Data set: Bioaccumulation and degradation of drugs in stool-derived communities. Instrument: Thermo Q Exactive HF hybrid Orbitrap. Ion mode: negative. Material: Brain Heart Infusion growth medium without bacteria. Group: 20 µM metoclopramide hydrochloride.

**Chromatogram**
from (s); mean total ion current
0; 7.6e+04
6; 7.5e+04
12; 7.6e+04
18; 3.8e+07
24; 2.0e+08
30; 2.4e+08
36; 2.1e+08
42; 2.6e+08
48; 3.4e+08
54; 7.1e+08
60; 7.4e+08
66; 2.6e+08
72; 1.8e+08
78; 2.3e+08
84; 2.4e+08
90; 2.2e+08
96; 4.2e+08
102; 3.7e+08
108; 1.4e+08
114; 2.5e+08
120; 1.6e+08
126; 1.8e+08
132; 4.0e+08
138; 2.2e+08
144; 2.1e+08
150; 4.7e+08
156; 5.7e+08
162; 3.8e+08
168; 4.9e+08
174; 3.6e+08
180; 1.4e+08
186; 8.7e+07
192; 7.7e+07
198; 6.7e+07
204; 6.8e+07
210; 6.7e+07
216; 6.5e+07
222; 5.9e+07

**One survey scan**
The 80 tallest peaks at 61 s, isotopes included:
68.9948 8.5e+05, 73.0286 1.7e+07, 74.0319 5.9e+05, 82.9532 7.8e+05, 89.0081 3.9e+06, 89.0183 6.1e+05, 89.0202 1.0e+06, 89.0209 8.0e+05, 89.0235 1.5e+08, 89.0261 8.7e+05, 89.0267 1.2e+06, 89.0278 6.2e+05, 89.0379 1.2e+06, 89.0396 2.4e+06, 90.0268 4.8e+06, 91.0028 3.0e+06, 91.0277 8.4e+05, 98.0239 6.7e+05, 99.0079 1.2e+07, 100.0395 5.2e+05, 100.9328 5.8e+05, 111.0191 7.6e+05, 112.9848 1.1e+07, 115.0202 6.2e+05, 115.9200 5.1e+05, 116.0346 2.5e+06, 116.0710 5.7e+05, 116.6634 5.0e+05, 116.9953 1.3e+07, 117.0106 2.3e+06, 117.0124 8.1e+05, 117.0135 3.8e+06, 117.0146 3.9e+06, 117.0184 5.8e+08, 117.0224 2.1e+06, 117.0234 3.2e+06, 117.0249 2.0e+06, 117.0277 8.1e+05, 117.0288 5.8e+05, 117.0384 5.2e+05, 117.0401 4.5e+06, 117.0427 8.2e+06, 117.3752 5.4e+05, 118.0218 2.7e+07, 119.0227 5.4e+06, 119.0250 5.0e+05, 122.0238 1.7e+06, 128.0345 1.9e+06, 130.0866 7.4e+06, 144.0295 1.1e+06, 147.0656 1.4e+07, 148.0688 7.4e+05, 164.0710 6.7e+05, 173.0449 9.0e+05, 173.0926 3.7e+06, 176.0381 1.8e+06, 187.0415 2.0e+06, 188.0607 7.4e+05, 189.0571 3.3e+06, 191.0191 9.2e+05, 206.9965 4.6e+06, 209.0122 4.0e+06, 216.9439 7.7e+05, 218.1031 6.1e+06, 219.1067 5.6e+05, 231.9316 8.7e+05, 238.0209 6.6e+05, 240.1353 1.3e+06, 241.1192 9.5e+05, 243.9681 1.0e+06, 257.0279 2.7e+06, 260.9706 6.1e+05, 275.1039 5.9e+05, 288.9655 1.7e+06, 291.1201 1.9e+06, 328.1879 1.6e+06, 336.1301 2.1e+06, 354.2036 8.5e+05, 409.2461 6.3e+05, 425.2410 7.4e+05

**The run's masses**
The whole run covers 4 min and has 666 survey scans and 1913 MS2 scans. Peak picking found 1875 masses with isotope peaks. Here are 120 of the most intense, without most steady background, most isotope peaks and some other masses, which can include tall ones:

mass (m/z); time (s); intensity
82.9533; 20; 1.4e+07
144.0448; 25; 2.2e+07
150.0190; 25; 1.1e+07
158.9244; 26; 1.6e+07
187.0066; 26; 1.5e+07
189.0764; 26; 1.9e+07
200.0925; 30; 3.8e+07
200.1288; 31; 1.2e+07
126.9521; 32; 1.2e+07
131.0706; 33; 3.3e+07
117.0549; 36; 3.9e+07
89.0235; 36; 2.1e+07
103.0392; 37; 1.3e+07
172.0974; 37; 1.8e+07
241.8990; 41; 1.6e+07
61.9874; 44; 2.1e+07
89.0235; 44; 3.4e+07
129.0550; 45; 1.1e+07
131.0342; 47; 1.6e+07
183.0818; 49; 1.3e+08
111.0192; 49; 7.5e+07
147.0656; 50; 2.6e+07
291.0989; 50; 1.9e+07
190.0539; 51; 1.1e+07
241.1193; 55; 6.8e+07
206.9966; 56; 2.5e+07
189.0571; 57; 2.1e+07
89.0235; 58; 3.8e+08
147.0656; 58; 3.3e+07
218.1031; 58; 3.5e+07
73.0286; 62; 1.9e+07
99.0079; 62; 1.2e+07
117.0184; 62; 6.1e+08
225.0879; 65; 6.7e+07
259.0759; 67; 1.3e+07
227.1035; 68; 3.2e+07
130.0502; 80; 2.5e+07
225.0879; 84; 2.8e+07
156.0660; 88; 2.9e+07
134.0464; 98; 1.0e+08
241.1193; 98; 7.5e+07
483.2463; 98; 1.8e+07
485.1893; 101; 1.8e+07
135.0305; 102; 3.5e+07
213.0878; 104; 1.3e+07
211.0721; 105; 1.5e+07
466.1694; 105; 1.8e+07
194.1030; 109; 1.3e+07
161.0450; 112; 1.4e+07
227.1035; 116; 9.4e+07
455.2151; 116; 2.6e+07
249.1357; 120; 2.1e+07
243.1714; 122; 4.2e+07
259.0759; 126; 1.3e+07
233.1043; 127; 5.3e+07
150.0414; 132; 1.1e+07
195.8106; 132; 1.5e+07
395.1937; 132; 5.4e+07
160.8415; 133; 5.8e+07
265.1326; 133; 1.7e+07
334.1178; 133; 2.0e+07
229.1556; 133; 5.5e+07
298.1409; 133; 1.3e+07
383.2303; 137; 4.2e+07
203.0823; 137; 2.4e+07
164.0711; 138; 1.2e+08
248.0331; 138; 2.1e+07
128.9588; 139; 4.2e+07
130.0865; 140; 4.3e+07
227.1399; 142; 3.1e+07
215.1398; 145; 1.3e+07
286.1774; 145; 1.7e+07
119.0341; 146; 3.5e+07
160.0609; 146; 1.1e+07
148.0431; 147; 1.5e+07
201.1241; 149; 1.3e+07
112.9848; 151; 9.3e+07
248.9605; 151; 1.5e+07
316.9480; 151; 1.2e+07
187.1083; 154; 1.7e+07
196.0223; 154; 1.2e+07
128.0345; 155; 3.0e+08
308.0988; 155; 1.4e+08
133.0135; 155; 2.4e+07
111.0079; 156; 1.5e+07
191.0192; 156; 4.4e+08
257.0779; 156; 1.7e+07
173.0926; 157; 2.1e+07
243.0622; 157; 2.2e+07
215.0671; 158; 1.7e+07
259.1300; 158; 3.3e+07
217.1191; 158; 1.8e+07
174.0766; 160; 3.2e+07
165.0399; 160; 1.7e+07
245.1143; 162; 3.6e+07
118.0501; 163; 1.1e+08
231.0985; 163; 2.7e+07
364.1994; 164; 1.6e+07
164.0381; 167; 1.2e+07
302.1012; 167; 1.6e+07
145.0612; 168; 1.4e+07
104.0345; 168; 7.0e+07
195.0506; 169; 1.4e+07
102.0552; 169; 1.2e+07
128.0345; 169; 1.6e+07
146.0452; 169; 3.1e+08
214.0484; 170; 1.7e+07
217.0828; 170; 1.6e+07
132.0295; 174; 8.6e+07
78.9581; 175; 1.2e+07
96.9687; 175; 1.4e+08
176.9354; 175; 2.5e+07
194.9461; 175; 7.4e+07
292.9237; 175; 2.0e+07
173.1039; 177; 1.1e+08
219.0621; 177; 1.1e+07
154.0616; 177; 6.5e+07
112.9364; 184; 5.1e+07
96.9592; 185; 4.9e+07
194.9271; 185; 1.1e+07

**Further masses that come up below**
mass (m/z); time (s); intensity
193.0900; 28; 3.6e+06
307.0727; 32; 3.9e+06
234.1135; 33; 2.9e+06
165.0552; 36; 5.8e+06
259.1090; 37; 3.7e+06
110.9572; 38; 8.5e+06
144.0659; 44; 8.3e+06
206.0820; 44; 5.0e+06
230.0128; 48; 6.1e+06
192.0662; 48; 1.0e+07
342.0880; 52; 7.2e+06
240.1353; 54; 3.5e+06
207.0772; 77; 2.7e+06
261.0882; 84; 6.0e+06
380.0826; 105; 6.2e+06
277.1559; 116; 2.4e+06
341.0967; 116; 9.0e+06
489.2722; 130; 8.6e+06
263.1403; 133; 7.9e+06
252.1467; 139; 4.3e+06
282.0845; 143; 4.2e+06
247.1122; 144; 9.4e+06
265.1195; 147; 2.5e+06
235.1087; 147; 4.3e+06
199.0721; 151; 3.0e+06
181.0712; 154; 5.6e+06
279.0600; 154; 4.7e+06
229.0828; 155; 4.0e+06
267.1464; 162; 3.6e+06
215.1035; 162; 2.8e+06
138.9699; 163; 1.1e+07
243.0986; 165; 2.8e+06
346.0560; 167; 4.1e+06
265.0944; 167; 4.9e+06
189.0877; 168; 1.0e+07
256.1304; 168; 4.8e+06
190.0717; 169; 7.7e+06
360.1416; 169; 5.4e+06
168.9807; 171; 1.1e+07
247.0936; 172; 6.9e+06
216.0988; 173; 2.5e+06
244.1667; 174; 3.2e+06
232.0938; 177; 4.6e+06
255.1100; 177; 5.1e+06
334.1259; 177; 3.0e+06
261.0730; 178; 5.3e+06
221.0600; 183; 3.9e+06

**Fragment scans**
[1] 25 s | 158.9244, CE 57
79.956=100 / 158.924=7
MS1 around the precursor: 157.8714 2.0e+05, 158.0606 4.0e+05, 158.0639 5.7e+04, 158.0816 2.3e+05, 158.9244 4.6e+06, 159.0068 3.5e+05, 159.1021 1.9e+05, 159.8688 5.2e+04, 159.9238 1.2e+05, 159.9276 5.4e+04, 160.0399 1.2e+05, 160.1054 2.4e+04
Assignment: Tentatively (sulfodisulfanyl)methane, CSSS(=O)(=O)O (CH4O3S3, [M-H]-). This scan alone may not settle the call. (p = 0.69).
Chance of each structure for CH4O3S3 [M-H]-:
(sulfodisulfanyl)methane, CSSS(=O)(=O)O: 0.69
none of these: 0.31

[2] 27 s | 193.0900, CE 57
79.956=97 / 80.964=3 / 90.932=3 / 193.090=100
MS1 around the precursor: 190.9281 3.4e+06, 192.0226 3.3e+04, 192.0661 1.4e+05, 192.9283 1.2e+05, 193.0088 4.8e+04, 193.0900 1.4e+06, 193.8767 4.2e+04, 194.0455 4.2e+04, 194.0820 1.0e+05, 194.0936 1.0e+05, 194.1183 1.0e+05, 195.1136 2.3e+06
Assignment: Tentatively octane-1-sulfonic acid, CCCCCCCCS(=O)(=O)O (C8H18O3S, [M-H]-). (p = 0.66). Class: Organic sulfonic acids and derivatives.
Chance of each structure for C8H18O3S [M-H]-:
octane-1-sulfonic acid, CCCCCCCCS(=O)(=O)O: 0.66
none of these: 0.34

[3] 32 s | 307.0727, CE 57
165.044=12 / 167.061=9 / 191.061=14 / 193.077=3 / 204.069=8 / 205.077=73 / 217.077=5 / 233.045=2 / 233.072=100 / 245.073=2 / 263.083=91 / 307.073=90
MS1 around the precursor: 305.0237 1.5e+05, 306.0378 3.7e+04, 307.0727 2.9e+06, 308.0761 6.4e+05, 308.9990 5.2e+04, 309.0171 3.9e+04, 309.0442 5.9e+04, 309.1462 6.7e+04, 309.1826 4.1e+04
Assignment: Likely Flazin, O=C(O)c1cc2c([nH]c3ccccc32)c(-c2ccc(CO)o2)n1 (C17H12N2O4, [M-H]-). (p = 0.75). Class: Harmala alkaloids.
Chance of each structure for C17H12N2O4 [M-H]-:
Flazin, O=C(O)c1cc2c([nH]c3ccccc32)c(-c2ccc(CO)o2)n1: 0.75
none of these: 0.25
Peaks:
307.073 C17H11N2O4- precursor
263.083 C16H11N2O2- (loss of CO2)
233.072 C15H9N2O- (loss of C2H2O3)
217.077 C15H9N2- (loss of C2H2O4)
205.077 C14H9N2- (loss of C3H2O4)
191.061 C13H7N2- (loss of C4H4O4)
167.061 C11H7N2- (loss of C6H4O4)

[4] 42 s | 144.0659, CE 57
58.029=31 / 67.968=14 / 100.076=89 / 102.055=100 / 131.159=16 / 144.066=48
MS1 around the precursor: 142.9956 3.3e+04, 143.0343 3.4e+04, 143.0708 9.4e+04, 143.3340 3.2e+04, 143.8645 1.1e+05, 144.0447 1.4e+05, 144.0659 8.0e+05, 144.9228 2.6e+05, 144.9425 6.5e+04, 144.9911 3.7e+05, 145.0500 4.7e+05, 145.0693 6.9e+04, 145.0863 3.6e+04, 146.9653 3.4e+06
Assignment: Likely 4-acetamidobutanoate, CC(=O)NCCCC(=O)O (C6H11NO3, [M-H]-). (p = 0.87). Class: Carboxylic acids and derivatives.
Chance of each structure for C6H11NO3 [M-H]-:
4-acetamidobutanoate, CC(=O)NCCCC(=O)O: 0.87
none of these: 0.13
Peaks:
144.066 C6H10NO3- precursor
102.055 C4H8NO2- (loss of C2H2O)
100.076 C5H10NO- (loss of CO2)
58.029 C2H4NO- (loss of C4H6O2)

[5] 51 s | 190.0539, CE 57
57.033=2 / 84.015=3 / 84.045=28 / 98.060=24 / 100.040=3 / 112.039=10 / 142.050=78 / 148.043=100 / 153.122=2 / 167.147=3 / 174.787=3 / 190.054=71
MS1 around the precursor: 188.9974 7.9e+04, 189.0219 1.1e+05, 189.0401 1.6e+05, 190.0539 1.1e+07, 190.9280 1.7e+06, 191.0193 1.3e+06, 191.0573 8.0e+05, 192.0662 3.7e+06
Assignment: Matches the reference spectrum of N-acetyl-dl-methionine. Formula C7H13NO3S, ion [M-H]-, structure CC(O)=NC(CCSC)C(=O)O. (Organic acids and derivatives > Carboxylic acids and derivatives).
Peaks:
190.054 C7H12NO3S- precursor
148.043 C5H10NO2S- (loss of C2H2O)
142.050 C6H8NO3- (loss of CH4S)
112.039 C5H6NO2- (loss of C2H6OS)
100.040 C4H6NO2- (loss of C3H6OS)
98.060 C5H8NO- (loss of C2H4O2S)
84.045 C4H6NO- (loss of C3H6O2S)
57.033 C3H5O- (loss of C4H7NO2S)

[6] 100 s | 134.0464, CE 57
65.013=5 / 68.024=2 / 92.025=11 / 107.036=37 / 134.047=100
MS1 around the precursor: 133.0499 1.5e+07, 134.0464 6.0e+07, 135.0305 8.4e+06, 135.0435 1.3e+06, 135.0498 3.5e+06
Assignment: Tentatively Adenine, Nc1nc[nH]c2ncnc1-2 (C5H5N5, [M-H]-). This scan alone may not settle the call. (p = 0.61).
Chance of each structure for C5H5N5 [M-H]-:
Adenine, Nc1nc[nH]c2ncnc1-2: 0.61
none of these: 0.39
Peaks:
134.047 C5H4N5- precursor
107.036 C4H3N4- (loss of HCN)
92.025 C4H2N3- (loss of CH2N2)
65.013 C3HN2- (loss of C2H3N3)

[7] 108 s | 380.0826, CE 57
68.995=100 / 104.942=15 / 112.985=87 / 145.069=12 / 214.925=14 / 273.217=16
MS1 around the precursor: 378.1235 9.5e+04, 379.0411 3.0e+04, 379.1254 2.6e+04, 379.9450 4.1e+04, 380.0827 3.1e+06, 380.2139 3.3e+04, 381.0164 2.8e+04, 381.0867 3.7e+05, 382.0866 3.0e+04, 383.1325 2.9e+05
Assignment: Likely Adenosine, Nc1ncnc2c1ncn2C1OC(CO)C(O)C1O (C10H13N5O4, [M+CF3COO]-). This ion alone may not settle the call. (p = 0.73).
Peaks:
112.985 C2F3O2-
68.995 CF3-

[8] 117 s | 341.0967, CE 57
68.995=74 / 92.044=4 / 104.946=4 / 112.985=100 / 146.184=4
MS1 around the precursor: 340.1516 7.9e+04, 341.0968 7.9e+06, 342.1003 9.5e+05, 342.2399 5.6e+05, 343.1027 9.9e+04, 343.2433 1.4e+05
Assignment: [M+CF3COO]- of C10H16N2O4; a weak lead is Pyroglutamylvaline, CC(C)C(NC(=O)C1CCC(=O)N1)C(=O)O or something close to it. (p = 0.57). Class: Carboxylic acids and derivatives. This ion alone may not settle the call.
Peaks:
112.985 C2F3O2-
68.995 CF3-

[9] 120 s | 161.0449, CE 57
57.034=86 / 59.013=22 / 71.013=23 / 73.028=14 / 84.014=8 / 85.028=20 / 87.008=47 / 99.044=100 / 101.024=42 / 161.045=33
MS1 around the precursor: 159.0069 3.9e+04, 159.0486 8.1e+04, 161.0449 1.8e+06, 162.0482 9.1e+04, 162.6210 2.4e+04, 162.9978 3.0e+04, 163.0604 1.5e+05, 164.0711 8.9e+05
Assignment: [M-H]- of C6H10O5. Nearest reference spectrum Meglutol, CC(O)(CC(=O)O)CC(=O)O; the fit is partial, so an isomer is as likely. Belongs to Lipids and lipid-like molecules / Fatty Acyls.
Peaks:
161.045 C6H9O5- precursor
101.024 C4H5O3- (loss of C2H4O2)
99.044 C5H7O2- (loss of CH2O3)
73.028 C3H5O2- (loss of C3H4O3)
59.013 C2H3O2- (loss of C4H6O3)
57.034 C3H5O- (loss of C3H4O4)

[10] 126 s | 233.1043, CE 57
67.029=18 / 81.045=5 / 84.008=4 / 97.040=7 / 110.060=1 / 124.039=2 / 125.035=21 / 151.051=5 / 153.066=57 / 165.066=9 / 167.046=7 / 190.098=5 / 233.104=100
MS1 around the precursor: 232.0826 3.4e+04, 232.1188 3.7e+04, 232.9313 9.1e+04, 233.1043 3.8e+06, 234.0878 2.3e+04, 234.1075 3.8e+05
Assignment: C11H14N4O2, [M-H]-: Cyclo(his-pro) or an isomer (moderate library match). O=C1NC(Cc2cnc[nH]2)C(=O)N2CCCC12. Compound class: Organic acids and derivatives / Carboxylic acids and derivatives.
Peaks:
233.104 C11H13N4O2- precursor
190.098 C10H12N3O- (loss of HNCO)
165.066 C8H9N2O2- (loss of C3H4N2)
153.066 C7H9N2O2- (loss of C4H4N2)
151.051 C7H7N2O2- (loss of C4H6N2)
125.035 C5H5N2O2- (loss of C6H8N2)
97.040 C4H5N2O- (loss of C7H8N2O)
84.008 C3H2NO2- (loss of C8H11N3)
81.045 C4H5N2- (loss of C7H8N2O2)
67.029 C3H3N2- (loss of C8H10N2O2)

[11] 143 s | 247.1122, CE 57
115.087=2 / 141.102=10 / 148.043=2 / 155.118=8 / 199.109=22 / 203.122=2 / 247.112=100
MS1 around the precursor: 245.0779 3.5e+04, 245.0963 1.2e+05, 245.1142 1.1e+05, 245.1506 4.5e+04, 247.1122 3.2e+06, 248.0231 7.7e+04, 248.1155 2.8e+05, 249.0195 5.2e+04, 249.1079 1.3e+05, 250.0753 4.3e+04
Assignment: [M-H]- of C10H20N2O3S; probably CSCCC(NC(=O)C(N)C(C)C)C(=O)O or a near isomer. (p = 0.84). Class: Carboxylic acids and derivatives.
Peaks:
247.112 C10H19N2O3S- precursor
203.122 C9H19N2OS- (loss of CO2)
199.109 C9H15N2O3- (loss of CH4S)
155.118 C8H15N2O- (loss of C2H4O2S)
148.043 C5H10NO2S- (loss of C5H9NO)
141.102 C7H13N2O- (loss of C3H6O2S)
115.087 C5H11N2O- (loss of C5H8O2S)

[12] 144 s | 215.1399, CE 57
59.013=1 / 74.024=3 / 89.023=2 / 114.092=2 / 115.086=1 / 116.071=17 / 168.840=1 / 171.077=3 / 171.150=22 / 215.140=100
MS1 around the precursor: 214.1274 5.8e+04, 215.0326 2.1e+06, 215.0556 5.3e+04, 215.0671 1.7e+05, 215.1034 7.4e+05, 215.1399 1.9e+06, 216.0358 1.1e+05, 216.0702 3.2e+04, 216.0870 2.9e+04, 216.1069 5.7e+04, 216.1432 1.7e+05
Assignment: [M-H]- of C10H20N2O3; a weak lead is Valylvaline, CC(C)C(N)C(=O)NC(C(=O)O)C(C)C or something close to it. (p = 0.54) Class: Carboxylic acids and derivatives. The spectrum may be mixed.
Peaks:
215.140 C10H19N2O3- precursor
171.150 C9H19N2O- (loss of CO2)
171.077 C7H11N2O3- (loss of C3H8)
116.071 C5H10NO2- (loss of C5H9NO)
115.086 C5H11N2O- (loss of C5H8O2)
114.092 C6H12NO- (loss of C4H7NO2)
89.023 C3H5O3- (loss of C7H14N2)
74.024 C2H4NO2- (loss of C8H15NO)
59.013 C2H3O2- (loss of C8H16N2O)

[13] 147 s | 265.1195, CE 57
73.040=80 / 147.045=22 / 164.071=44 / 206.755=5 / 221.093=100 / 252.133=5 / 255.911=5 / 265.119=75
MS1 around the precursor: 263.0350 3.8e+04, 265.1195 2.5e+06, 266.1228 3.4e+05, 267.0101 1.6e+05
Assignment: H-Thr-Phe-OH, CC(O)C(N)C(=O)NC(Cc1ccccc1)C(=O)O or a close isomer (C13H18N2O4, [M-H]-). (p = 0.95). Class: Carboxylic acids and derivatives.
Peaks:
265.119 C13H17N2O4- precursor
221.093 C11H13N2O3- (loss of C2H4O)
164.071 C9H10NO2- (loss of C4H7NO2)
147.045 C9H7O2- (loss of C4H10N2O2)
73.040 C2H5N2O- (loss of C11H12O3)

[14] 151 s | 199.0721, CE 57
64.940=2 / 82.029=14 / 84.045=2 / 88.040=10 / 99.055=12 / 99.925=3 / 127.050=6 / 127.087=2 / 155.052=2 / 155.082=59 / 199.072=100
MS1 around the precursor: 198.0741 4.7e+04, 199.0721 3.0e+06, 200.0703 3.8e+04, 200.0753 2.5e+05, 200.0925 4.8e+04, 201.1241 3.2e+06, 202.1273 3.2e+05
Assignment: [M-H]- of C8H12N2O4; probably 2-[[(2S)-5-oxopyrrolidine-2-carbonyl]amino]propanoic acid, CC(NC(=O)C1CCC(=O)N1)C(=O)O or a near isomer. (p = 0.73). Class: Carboxylic acids and derivatives.
Peaks:
199.072 C8H11N2O4- precursor
155.082 C7H11N2O2- (loss of CO2)
127.050 C5H7N2O2- (loss of C3H4O2)
99.055 C4H7N2O- (loss of C4H4O3)
88.040 C3H6NO2- (loss of C5H5NO2)
84.045 C4H6NO- (loss of C4H5NO3)
82.029 C4H4NO- (loss of C4H7NO3)

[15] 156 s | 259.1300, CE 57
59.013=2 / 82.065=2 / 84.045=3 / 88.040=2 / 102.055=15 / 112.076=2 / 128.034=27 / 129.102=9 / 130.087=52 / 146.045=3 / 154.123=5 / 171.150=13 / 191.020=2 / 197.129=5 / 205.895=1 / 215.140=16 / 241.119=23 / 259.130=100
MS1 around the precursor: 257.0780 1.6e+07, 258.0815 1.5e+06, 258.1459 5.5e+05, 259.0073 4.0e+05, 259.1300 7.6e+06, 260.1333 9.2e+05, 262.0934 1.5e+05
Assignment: [M-H]- of C11H20N2O5; a weak lead is Leu-Glu, CC(C)CC(N)C(=O)NC(CCC(=O)O)C(=O)O or something close to it. (p = 0.69). Class: Carboxylic acids and derivatives.
Chance of each structure for C11H20N2O5 [M-H]-:
Leu-Glu, CC(C)CC(N)C(=O)NC(CCC(=O)O)C(=O)O: 0.10
Isoleucylglutamate, CCC(C)C(N)C(=O)NC(CCC(=O)O)C(=O)O: 0.07
none of these: 0.83
Peaks:
259.130 C11H19N2O5- precursor
241.119 C11H17N2O4- (loss of H2O)
215.140 C10H19N2O3- (loss of CO2)
197.129 C10H17N2O2- (loss of CH2O3)
171.150 C9H19N2O- (loss of C2O4)
154.123 C9H16NO- (loss of C2H3NO4)
146.045 C5H8NO4- (loss of C6H11NO)
130.087 C6H12NO2- (loss of C5H7NO3)
129.102 C6H13N2O- (loss of C5H6O4)
128.034 C5H6NO3- (loss of C6H13NO2)
102.055 C4H8NO2- (loss of C7H11NO3)
84.045 C4H6NO- (loss of C7H13NO4)
82.065 C5H8N- (loss of C6H11NO5)

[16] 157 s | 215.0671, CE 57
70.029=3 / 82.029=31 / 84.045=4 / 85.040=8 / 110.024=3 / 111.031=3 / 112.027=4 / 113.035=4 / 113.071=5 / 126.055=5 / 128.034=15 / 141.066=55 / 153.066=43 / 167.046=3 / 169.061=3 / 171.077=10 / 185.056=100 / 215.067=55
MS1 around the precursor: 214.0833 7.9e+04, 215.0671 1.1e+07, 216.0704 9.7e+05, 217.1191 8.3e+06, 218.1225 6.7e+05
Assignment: [M-H]- of C8H12N2O5; probably O=C1CCC(C(=O)NC(CO)C(=O)O)N1 or a near isomer. (p = 0.72). Class: Carboxylic acids and derivatives.
Peaks:
215.067 C8H11N2O5- precursor
185.056 C7H9N2O4- (loss of CH2O)
171.077 C7H11N2O3- (loss of CO2)
153.066 C7H9N2O2- (loss of CH2O3)
141.066 C6H9N2O2- (loss of C2H2O3)
128.034 C5H6NO3- (loss of C3H5NO2)
126.055 C6H8NO2- (loss of C2H3NO3)
113.071 C5H9N2O- (loss of C3H2O4)
113.035 C4H5N2O2- (loss of C4H6O3)
85.040 C3H5N2O- (loss of C5H6O4)
82.029 C4H4NO- (loss of C4H7NO4)

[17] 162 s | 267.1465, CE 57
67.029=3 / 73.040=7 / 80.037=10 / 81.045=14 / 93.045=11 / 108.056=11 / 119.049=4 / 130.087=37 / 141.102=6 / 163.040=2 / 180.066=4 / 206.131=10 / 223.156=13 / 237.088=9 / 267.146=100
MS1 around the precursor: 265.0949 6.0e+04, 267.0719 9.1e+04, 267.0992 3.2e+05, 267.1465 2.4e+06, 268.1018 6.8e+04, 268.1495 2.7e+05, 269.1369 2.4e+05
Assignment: [M-H]- of C12H20N4O3; a weak lead is Histidinyl-Leucine, CC(C)CC(NC(=O)C(N)Cc1c[nH]cn1)C(=O)O or something close to it. (p = 0.58). Class: Carboxylic acids and derivatives.
Chance of each structure for C12H20N4O3 [M-H]-:
Histidinyl-Leucine, CC(C)CC(NC(=O)C(N)Cc1c[nH]cn1)C(=O)O: 0.26
Histidinyl-Isoleucine, CCC(C)C(NC(=O)C(N)Cc1c[nH]cn1)C(=O)O: 0.16
none of these: 0.58
Peaks:
267.146 C12H19N4O3- precursor
223.156 C11H19N4O- (loss of CO2)
180.066 C9H10NO3- (loss of C3H9N3)
163.040 C9H7O3- (loss of C3H12N4)
141.102 C7H13N2O- (loss of C5H6N2O2)
130.087 C6H12NO2- (loss of C6H7N3O)
119.049 C8H7O- (loss of C4H12N4O2)
108.056 C5H6N3- (loss of C7H13NO3)
93.045 C5H5N2- (loss of C7H14N2O3)
81.045 C4H5N2- (loss of C8H14N2O3)
73.040 C2H5N2O- (loss of C10H14N2O2)
67.029 C3H3N2-

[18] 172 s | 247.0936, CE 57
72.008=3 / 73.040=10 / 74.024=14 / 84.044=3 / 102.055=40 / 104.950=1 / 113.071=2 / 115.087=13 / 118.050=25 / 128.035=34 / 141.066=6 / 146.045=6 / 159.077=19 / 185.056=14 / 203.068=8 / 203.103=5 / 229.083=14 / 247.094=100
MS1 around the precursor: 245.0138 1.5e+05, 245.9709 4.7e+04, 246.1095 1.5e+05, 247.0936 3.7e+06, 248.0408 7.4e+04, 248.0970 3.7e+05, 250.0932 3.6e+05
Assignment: [M-H]- of C9H16N2O6; a weak lead is Thr-Glu, CC(O)C(N)C(=O)NC(CCC(=O)O)C(=O)O or something close to it. (p = 0.66). Class: Carboxylic acids and derivatives.
Peaks:
247.094 C9H15N2O6- precursor
229.083 C9H13N2O5- (loss of H2O)
203.103 C8H15N2O4- (loss of CO2)
203.068 C7H11N2O5- (loss of C2H4O)
185.056 C7H9N2O4- (loss of C2H6O2)
159.077 C6H11N2O3- (loss of C3H4O3)
146.045 C5H8NO4- (loss of C4H7NO2)
141.066 C6H9N2O2- (loss of C3H6O4)
128.035 C5H6NO3- (loss of C4H9NO3)
118.050 C4H8NO3- (loss of C5H7NO3)
115.087 C5H11N2O- (loss of C4H4O5)
113.071 C5H9N2O- (loss of C4H6O5)
102.055 C4H8NO2- (loss of C5H7NO4)
84.044 C4H6NO- (loss of C5H9NO5)
74.024 C2H4NO2- (loss of C7H11NO4)
73.040 C2H5N2O- (loss of C7H10O5)
72.008 C2H2NO2- (loss of C7H13NO4)

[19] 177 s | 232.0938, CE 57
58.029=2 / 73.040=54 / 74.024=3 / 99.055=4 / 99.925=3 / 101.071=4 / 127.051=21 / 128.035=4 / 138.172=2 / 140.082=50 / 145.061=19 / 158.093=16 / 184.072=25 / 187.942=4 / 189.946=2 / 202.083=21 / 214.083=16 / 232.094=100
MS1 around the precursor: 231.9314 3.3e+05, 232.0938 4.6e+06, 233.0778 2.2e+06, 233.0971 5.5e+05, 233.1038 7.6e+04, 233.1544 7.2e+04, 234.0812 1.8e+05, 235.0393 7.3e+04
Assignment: [M-H]- of C8H15N3O5; a weak lead is Ser-Gln, NC(=O)CCC(NC(=O)C(N)CO)C(=O)O or something close to it. (p = 0.70). Class: Carboxylic acids and derivatives.
Peaks:
232.094 C8H14N3O5- precursor
214.083 C8H12N3O4- (loss of H2O)
202.083 C7H12N3O4- (loss of CH2O)
184.072 C7H10N3O3- (loss of CH4O2)
158.093 C6H12N3O2- (loss of C2H2O3)
145.061 C5H9N2O3- (loss of C3H5NO2)
140.082 C6H10N3O- (loss of C2H4O4)
128.035 C5H6NO3- (loss of C3H8N2O2)
127.051 C5H7N2O2- (loss of C3H7NO3)
101.071 C4H9N2O- (loss of C4H5NO4)
99.055 C4H7N2O- (loss of C4H7NO4)
74.024 C2H4NO2- (loss of C6H10N2O3)
73.040 C2H5N2O- (loss of C6H9NO4)

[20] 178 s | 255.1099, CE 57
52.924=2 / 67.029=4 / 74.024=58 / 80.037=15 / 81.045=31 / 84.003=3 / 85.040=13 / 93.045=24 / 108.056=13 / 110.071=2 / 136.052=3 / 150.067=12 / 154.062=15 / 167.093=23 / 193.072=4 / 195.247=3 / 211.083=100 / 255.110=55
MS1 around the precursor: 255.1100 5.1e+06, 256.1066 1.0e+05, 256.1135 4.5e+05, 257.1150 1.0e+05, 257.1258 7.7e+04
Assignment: [M-H]- of C10H16N4O4; probably Histidylthreonine, CC(O)C(NC(=O)C(N)Cc1c[nH]cn1)C(=O)O or a near isomer. (p = 0.71). Class: Carboxylic acids and derivatives.
Peaks:
255.110 C10H15N4O4- precursor
211.083 C8H11N4O3- (loss of C2H4O)
167.093 C7H11N4O- (loss of C3H4O3)
154.062 C6H8N3O2- (loss of C4H7NO2)
150.067 C7H8N3O- (loss of C3H7NO3)
108.056 C5H6N3- (loss of C5H9NO4)
93.045 C5H5N2- (loss of C5H10N2O4)
85.040 C3H5N2O- (loss of C7H10N2O3)
81.045 C4H5N2- (loss of C6H10N2O4)
74.024 C2H4NO2- (loss of C8H11N3O2)

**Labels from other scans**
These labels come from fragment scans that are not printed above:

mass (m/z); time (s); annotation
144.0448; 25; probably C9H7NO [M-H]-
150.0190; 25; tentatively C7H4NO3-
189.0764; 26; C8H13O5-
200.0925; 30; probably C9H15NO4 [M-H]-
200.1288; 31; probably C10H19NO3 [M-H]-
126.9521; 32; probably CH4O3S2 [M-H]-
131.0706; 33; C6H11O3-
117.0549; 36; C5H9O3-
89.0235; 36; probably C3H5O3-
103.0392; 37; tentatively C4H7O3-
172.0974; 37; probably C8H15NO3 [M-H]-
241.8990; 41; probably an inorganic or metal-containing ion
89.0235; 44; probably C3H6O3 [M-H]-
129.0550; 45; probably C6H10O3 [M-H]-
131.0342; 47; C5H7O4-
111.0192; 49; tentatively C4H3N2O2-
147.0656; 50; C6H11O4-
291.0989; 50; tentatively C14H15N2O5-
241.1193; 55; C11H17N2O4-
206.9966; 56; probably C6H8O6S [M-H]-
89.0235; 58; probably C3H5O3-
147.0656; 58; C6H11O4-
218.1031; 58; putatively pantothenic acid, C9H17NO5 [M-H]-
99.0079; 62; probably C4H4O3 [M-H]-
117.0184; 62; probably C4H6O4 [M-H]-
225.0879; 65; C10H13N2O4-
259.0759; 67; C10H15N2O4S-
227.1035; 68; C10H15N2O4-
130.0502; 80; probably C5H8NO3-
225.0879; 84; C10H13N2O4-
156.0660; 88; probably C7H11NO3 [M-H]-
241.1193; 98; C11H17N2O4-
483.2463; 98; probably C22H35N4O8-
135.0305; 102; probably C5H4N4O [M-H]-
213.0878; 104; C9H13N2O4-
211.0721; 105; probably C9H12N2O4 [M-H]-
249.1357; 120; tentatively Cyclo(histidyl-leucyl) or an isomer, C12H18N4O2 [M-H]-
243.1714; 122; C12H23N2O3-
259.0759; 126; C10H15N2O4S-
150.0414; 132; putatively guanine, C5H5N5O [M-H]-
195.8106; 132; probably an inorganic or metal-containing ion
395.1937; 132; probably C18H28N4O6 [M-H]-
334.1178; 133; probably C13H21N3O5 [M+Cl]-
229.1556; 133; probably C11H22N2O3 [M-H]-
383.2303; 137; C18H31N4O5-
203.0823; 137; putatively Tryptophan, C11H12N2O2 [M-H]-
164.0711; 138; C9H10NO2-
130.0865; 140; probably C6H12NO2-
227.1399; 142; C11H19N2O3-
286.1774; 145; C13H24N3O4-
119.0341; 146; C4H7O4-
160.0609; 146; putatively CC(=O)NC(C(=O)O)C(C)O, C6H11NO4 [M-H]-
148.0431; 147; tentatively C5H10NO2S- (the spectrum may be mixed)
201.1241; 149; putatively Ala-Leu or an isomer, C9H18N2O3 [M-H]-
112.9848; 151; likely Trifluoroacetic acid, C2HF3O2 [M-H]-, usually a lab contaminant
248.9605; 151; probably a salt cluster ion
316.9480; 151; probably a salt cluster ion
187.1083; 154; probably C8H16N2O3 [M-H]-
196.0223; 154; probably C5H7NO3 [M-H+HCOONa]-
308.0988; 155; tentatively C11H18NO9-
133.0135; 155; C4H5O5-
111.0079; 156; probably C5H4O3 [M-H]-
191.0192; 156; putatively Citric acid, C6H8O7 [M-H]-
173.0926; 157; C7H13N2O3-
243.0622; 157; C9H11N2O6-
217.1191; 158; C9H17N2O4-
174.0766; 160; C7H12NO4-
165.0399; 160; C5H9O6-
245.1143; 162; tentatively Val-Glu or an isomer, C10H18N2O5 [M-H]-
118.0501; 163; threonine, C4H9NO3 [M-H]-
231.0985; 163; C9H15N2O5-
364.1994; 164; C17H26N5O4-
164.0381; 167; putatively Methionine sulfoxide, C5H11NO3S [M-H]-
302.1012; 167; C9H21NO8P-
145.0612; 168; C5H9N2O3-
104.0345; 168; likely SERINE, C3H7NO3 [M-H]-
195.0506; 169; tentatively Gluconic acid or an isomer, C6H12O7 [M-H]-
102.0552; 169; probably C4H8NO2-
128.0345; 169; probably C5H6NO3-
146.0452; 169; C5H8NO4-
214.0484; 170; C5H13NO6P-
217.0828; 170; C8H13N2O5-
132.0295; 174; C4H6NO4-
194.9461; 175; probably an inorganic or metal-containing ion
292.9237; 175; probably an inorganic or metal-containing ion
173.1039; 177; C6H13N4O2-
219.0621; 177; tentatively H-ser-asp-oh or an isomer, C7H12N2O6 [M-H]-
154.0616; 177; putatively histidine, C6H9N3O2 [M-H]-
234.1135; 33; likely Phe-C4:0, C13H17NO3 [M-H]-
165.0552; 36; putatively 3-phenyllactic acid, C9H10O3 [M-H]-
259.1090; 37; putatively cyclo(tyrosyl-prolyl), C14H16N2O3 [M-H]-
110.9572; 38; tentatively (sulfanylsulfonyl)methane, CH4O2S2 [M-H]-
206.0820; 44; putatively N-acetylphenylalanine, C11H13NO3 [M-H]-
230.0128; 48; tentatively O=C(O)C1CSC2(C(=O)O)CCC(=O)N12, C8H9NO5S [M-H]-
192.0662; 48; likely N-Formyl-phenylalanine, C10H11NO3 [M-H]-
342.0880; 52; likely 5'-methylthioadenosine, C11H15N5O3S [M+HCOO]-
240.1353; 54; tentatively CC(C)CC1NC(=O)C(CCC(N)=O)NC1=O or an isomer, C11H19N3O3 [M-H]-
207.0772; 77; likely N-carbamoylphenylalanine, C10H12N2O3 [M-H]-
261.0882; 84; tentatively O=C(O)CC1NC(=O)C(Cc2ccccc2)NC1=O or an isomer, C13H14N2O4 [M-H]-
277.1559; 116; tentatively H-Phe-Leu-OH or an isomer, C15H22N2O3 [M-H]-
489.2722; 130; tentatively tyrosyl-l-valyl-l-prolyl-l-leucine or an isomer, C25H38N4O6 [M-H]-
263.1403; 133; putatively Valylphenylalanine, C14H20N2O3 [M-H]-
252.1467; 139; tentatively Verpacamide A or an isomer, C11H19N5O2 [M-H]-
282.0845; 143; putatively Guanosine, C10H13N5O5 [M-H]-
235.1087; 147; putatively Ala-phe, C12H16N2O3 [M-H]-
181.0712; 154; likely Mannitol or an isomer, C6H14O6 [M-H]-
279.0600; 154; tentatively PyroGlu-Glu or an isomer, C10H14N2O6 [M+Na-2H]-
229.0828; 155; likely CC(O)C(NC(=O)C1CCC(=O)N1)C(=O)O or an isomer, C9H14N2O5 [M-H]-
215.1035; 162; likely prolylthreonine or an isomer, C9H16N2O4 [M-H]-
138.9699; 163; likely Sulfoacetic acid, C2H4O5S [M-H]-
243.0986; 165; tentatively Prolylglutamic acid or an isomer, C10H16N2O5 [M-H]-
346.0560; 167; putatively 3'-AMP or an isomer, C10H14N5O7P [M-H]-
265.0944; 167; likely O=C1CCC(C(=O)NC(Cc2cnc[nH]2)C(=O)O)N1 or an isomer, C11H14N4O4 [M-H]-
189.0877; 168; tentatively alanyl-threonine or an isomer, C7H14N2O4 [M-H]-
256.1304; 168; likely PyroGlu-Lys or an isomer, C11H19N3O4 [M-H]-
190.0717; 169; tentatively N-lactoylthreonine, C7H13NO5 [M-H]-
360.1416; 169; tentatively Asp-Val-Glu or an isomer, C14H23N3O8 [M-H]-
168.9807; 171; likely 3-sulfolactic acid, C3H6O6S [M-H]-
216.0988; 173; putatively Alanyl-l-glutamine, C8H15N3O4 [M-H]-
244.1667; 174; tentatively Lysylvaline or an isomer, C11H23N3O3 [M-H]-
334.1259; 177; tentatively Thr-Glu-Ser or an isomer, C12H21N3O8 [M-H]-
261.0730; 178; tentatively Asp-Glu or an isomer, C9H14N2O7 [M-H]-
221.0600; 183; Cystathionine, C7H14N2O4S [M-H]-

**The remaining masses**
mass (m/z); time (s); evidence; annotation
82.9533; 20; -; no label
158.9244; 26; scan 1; tentatively (sulfodisulfanyl)methane, CH4O3S3 [M-H]-
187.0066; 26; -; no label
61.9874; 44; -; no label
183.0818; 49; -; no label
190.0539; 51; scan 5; putatively N-acetyl-dl-methionine, C7H13NO3S [M-H]-
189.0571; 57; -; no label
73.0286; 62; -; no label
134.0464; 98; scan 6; tentatively Adenine, C5H5N5 [M-H]-
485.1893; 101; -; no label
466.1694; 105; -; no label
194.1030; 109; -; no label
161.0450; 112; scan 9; tentatively Meglutol or an isomer, C6H10O5 [M-H]-
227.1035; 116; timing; probably [M-H]- of the molecule that gives 341.0967 (tentatively Pyroglutamylvaline or an isomer)
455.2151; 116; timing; probably [2M-H]- of the molecule that gives 341.0967 (tentatively Pyroglutamylvaline or an isomer)
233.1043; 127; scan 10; tentatively Cyclo(his-pro) or an isomer, C11H14N4O2 [M-H]-
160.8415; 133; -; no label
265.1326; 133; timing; probably [M+Cl]- of the molecule that gives 229.1556 (C11H22N2O3)
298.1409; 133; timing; probably [M-H]- of the molecule that gives 334.1178 (C13H21N3O5)
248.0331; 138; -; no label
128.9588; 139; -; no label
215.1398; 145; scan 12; tentatively Valylvaline or an isomer, C10H20N2O3 [M-H]- (the spectrum may be mixed)
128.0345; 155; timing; probably [M-H]- of the molecule that gives 196.0223 (C5H7NO3)
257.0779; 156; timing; probably [M-H]- of the molecule that gives 279.0600 (tentatively PyroGlu-Glu or an isomer)
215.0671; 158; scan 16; likely O=C1CCC(C(=O)NC(CO)C(=O)O)N1 or an isomer, C8H12N2O5 [M-H]-
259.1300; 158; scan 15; tentatively Leu-Glu or an isomer, C11H20N2O5 [M-H]-
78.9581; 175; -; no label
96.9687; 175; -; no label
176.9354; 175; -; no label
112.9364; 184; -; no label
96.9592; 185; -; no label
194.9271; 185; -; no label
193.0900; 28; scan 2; tentatively octane-1-sulfonic acid, C8H18O3S [M-H]-, usually a lab contaminant
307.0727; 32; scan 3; likely Flazin, C17H12N2O4 [M-H]-
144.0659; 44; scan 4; likely 4-acetamidobutanoate, C6H11NO3 [M-H]-
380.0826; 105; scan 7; likely Adenosine, C10H13N5O4 [M+CF3COO]-
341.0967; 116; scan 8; tentatively Pyroglutamylvaline or an isomer, C10H16N2O4 [M+CF3COO]-
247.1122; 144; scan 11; likely CSCCC(NC(=O)C(N)C(C)C)C(=O)O or an isomer, C10H20N2O3S [M-H]-
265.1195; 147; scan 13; H-Thr-Phe-OH or an isomer, C13H18N2O4 [M-H]-
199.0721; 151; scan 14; likely 2-[[(2S)-5-oxopyrrolidine-2-carbonyl]amino]propanoic acid or an isomer, C8H12N2O4 [M-H]-
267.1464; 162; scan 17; tentatively Histidinyl-Leucine or an isomer, C12H20N4O3 [M-H]-
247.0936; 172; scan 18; tentatively Thr-Glu or an isomer, C9H16N2O6 [M-H]-
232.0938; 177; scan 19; tentatively Ser-Gln or an isomer, C8H15N3O5 [M-H]-
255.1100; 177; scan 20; likely Histidylthreonine or an isomer, C10H16N4O4 [M-H]-

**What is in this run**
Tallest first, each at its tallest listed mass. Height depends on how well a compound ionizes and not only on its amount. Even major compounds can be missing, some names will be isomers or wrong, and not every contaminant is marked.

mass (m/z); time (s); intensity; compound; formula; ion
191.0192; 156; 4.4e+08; putatively Citric acid; C6H8O7; [M-H]-
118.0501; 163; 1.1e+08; threonine; C4H9NO3; [M-H]-
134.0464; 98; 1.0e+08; tentatively Adenine; C5H5N5; [M-H]-
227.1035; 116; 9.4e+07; tentatively Pyroglutamylvaline or an isomer; C10H16N2O4; probably [M-H]-
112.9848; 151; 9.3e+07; likely Trifluoroacetic acid, usually a lab contaminant; C2HF3O2; [M-H]-
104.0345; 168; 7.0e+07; likely SERINE; C3H7NO3; [M-H]-
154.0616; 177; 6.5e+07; putatively histidine; C6H9N3O2; [M-H]-
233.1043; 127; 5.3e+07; tentatively Cyclo(his-pro) or an isomer; C11H14N4O2; [M-H]-
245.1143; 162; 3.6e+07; tentatively Val-Glu or an isomer; C10H18N2O5; [M-H]-
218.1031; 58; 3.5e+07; putatively pantothenic acid; C9H17NO5; [M-H]-
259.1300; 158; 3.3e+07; tentatively Leu-Glu or an isomer; C11H20N2O5; [M-H]-
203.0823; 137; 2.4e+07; putatively Tryptophan; C11H12N2O2; [M-H]-
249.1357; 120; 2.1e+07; tentatively Cyclo(histidyl-leucyl) or an isomer; C12H18N4O2; [M-H]-
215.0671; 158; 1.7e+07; likely O=C1CCC(C(=O)NC(CO)C(=O)O)N1 or an isomer; C8H12N2O5; [M-H]-
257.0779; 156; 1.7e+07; tentatively PyroGlu-Glu or an isomer; C10H14N2O6; probably [M-H]-
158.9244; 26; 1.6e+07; tentatively (sulfodisulfanyl)methane; CH4O3S3; [M-H]-
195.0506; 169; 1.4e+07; tentatively Gluconic acid or an isomer; C6H12O7; [M-H]-
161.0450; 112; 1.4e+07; tentatively Meglutol or an isomer; C6H10O5; [M-H]-
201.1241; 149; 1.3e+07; putatively Ala-Leu or an isomer; C9H18N2O3; [M-H]-
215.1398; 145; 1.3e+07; tentatively Valylvaline or an isomer (the spectrum may be mixed); C10H20N2O3; [M-H]-
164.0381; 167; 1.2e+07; putatively Methionine sulfoxide; C5H11NO3S; [M-H]-
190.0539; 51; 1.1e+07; putatively N-acetyl-dl-methionine; C7H13NO3S; [M-H]-
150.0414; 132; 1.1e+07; putatively guanine; C5H5N5O; [M-H]-
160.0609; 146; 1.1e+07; putatively CC(=O)NC(C(=O)O)C(C)O; C6H11NO4; [M-H]-
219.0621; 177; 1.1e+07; tentatively H-ser-asp-oh or an isomer; C7H12N2O6; [M-H]-
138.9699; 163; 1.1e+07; likely Sulfoacetic acid; C2H4O5S; [M-H]-
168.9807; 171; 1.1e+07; likely 3-sulfolactic acid; C3H6O6S; [M-H]-
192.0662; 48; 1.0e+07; likely N-Formyl-phenylalanine; C10H11NO3; [M-H]-
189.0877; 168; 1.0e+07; tentatively alanyl-threonine or an isomer; C7H14N2O4; [M-H]-
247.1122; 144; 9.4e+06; likely CSCCC(NC(=O)C(N)C(C)C)C(=O)O or an isomer; C10H20N2O3S; [M-H]-
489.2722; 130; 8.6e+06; tentatively tyrosyl-l-valyl-l-prolyl-l-leucine or an isomer; C25H38N4O6; [M-H]-
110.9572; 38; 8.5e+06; tentatively (sulfanylsulfonyl)methane; CH4O2S2; [M-H]-
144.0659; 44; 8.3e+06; likely 4-acetamidobutanoate; C6H11NO3; [M-H]-
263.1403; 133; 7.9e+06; putatively Valylphenylalanine; C14H20N2O3; [M-H]-
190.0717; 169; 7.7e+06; tentatively N-lactoylthreonine; C7H13NO5; [M-H]-
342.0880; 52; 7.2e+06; likely 5'-methylthioadenosine; C11H15N5O3S; [M+HCOO]-
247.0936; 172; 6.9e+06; tentatively Thr-Glu or an isomer; C9H16N2O6; [M-H]-
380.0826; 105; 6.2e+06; likely Adenosine; C10H13N5O4; [M+CF3COO]-
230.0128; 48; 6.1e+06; tentatively O=C(O)C1CSC2(C(=O)O)CCC(=O)N12; C8H9NO5S; [M-H]-
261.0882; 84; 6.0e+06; tentatively O=C(O)CC1NC(=O)C(Cc2ccccc2)NC1=O or an isomer; C13H14N2O4; [M-H]-
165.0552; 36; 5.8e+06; putatively 3-phenyllactic acid; C9H10O3; [M-H]-
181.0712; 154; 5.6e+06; likely Mannitol or an isomer; C6H14O6; [M-H]-
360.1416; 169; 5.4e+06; tentatively Asp-Val-Glu or an isomer; C14H23N3O8; [M-H]-
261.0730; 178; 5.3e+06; tentatively Asp-Glu or an isomer; C9H14N2O7; [M-H]-
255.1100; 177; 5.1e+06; likely Histidylthreonine or an isomer; C10H16N4O4; [M-H]-
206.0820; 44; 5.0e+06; putatively N-acetylphenylalanine; C11H13NO3; [M-H]-
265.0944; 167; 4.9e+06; likely O=C1CCC(C(=O)NC(Cc2cnc[nH]2)C(=O)O)N1 or an isomer; C11H14N4O4; [M-H]-
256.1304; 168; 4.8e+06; likely PyroGlu-Lys or an isomer; C11H19N3O4; [M-H]-
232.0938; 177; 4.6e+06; tentatively Ser-Gln or an isomer; C8H15N3O5; [M-H]-
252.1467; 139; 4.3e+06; tentatively Verpacamide A or an isomer; C11H19N5O2; [M-H]-
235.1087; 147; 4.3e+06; putatively Ala-phe; C12H16N2O3; [M-H]-
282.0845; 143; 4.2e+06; putatively Guanosine; C10H13N5O5; [M-H]-
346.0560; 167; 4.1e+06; putatively 3'-AMP or an isomer; C10H14N5O7P; [M-H]-
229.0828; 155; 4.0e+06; likely CC(O)C(NC(=O)C1CCC(=O)N1)C(=O)O or an isomer; C9H14N2O5; [M-H]-
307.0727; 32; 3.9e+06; likely Flazin; C17H12N2O4; [M-H]-
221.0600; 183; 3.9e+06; Cystathionine; C7H14N2O4S; [M-H]-
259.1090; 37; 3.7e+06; putatively cyclo(tyrosyl-prolyl); C14H16N2O3; [M-H]-
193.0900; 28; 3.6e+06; tentatively octane-1-sulfonic acid, usually a lab contaminant; C8H18O3S; [M-H]-
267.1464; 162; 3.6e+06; tentatively Histidinyl-Leucine or an isomer; C12H20N4O3; [M-H]-
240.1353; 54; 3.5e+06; tentatively CC(C)CC1NC(=O)C(CCC(N)=O)NC1=O or an isomer; C11H19N3O3; [M-H]-
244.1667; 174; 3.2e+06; tentatively Lysylvaline or an isomer; C11H23N3O3; [M-H]-
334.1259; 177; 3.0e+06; tentatively Thr-Glu-Ser or an isomer; C12H21N3O8; [M-H]-
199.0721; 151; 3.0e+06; likely 2-[[(2S)-5-oxopyrrolidine-2-carbonyl]amino]propanoic acid or an isomer; C8H12N2O4; [M-H]-
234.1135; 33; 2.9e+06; likely Phe-C4:0; C13H17NO3; [M-H]-
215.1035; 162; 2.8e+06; likely prolylthreonine or an isomer; C9H16N2O4; [M-H]-
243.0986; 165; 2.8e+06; tentatively Prolylglutamic acid or an isomer; C10H16N2O5; [M-H]-
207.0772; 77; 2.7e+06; likely N-carbamoylphenylalanine; C10H12N2O3; [M-H]-
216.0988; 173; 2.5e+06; putatively Alanyl-l-glutamine; C8H15N3O4; [M-H]-
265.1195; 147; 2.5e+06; H-Thr-Phe-OH or an isomer; C13H18N2O4; [M-H]-
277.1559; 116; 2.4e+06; tentatively H-Phe-Leu-OH or an isomer; C15H22N2O3; [M-H]-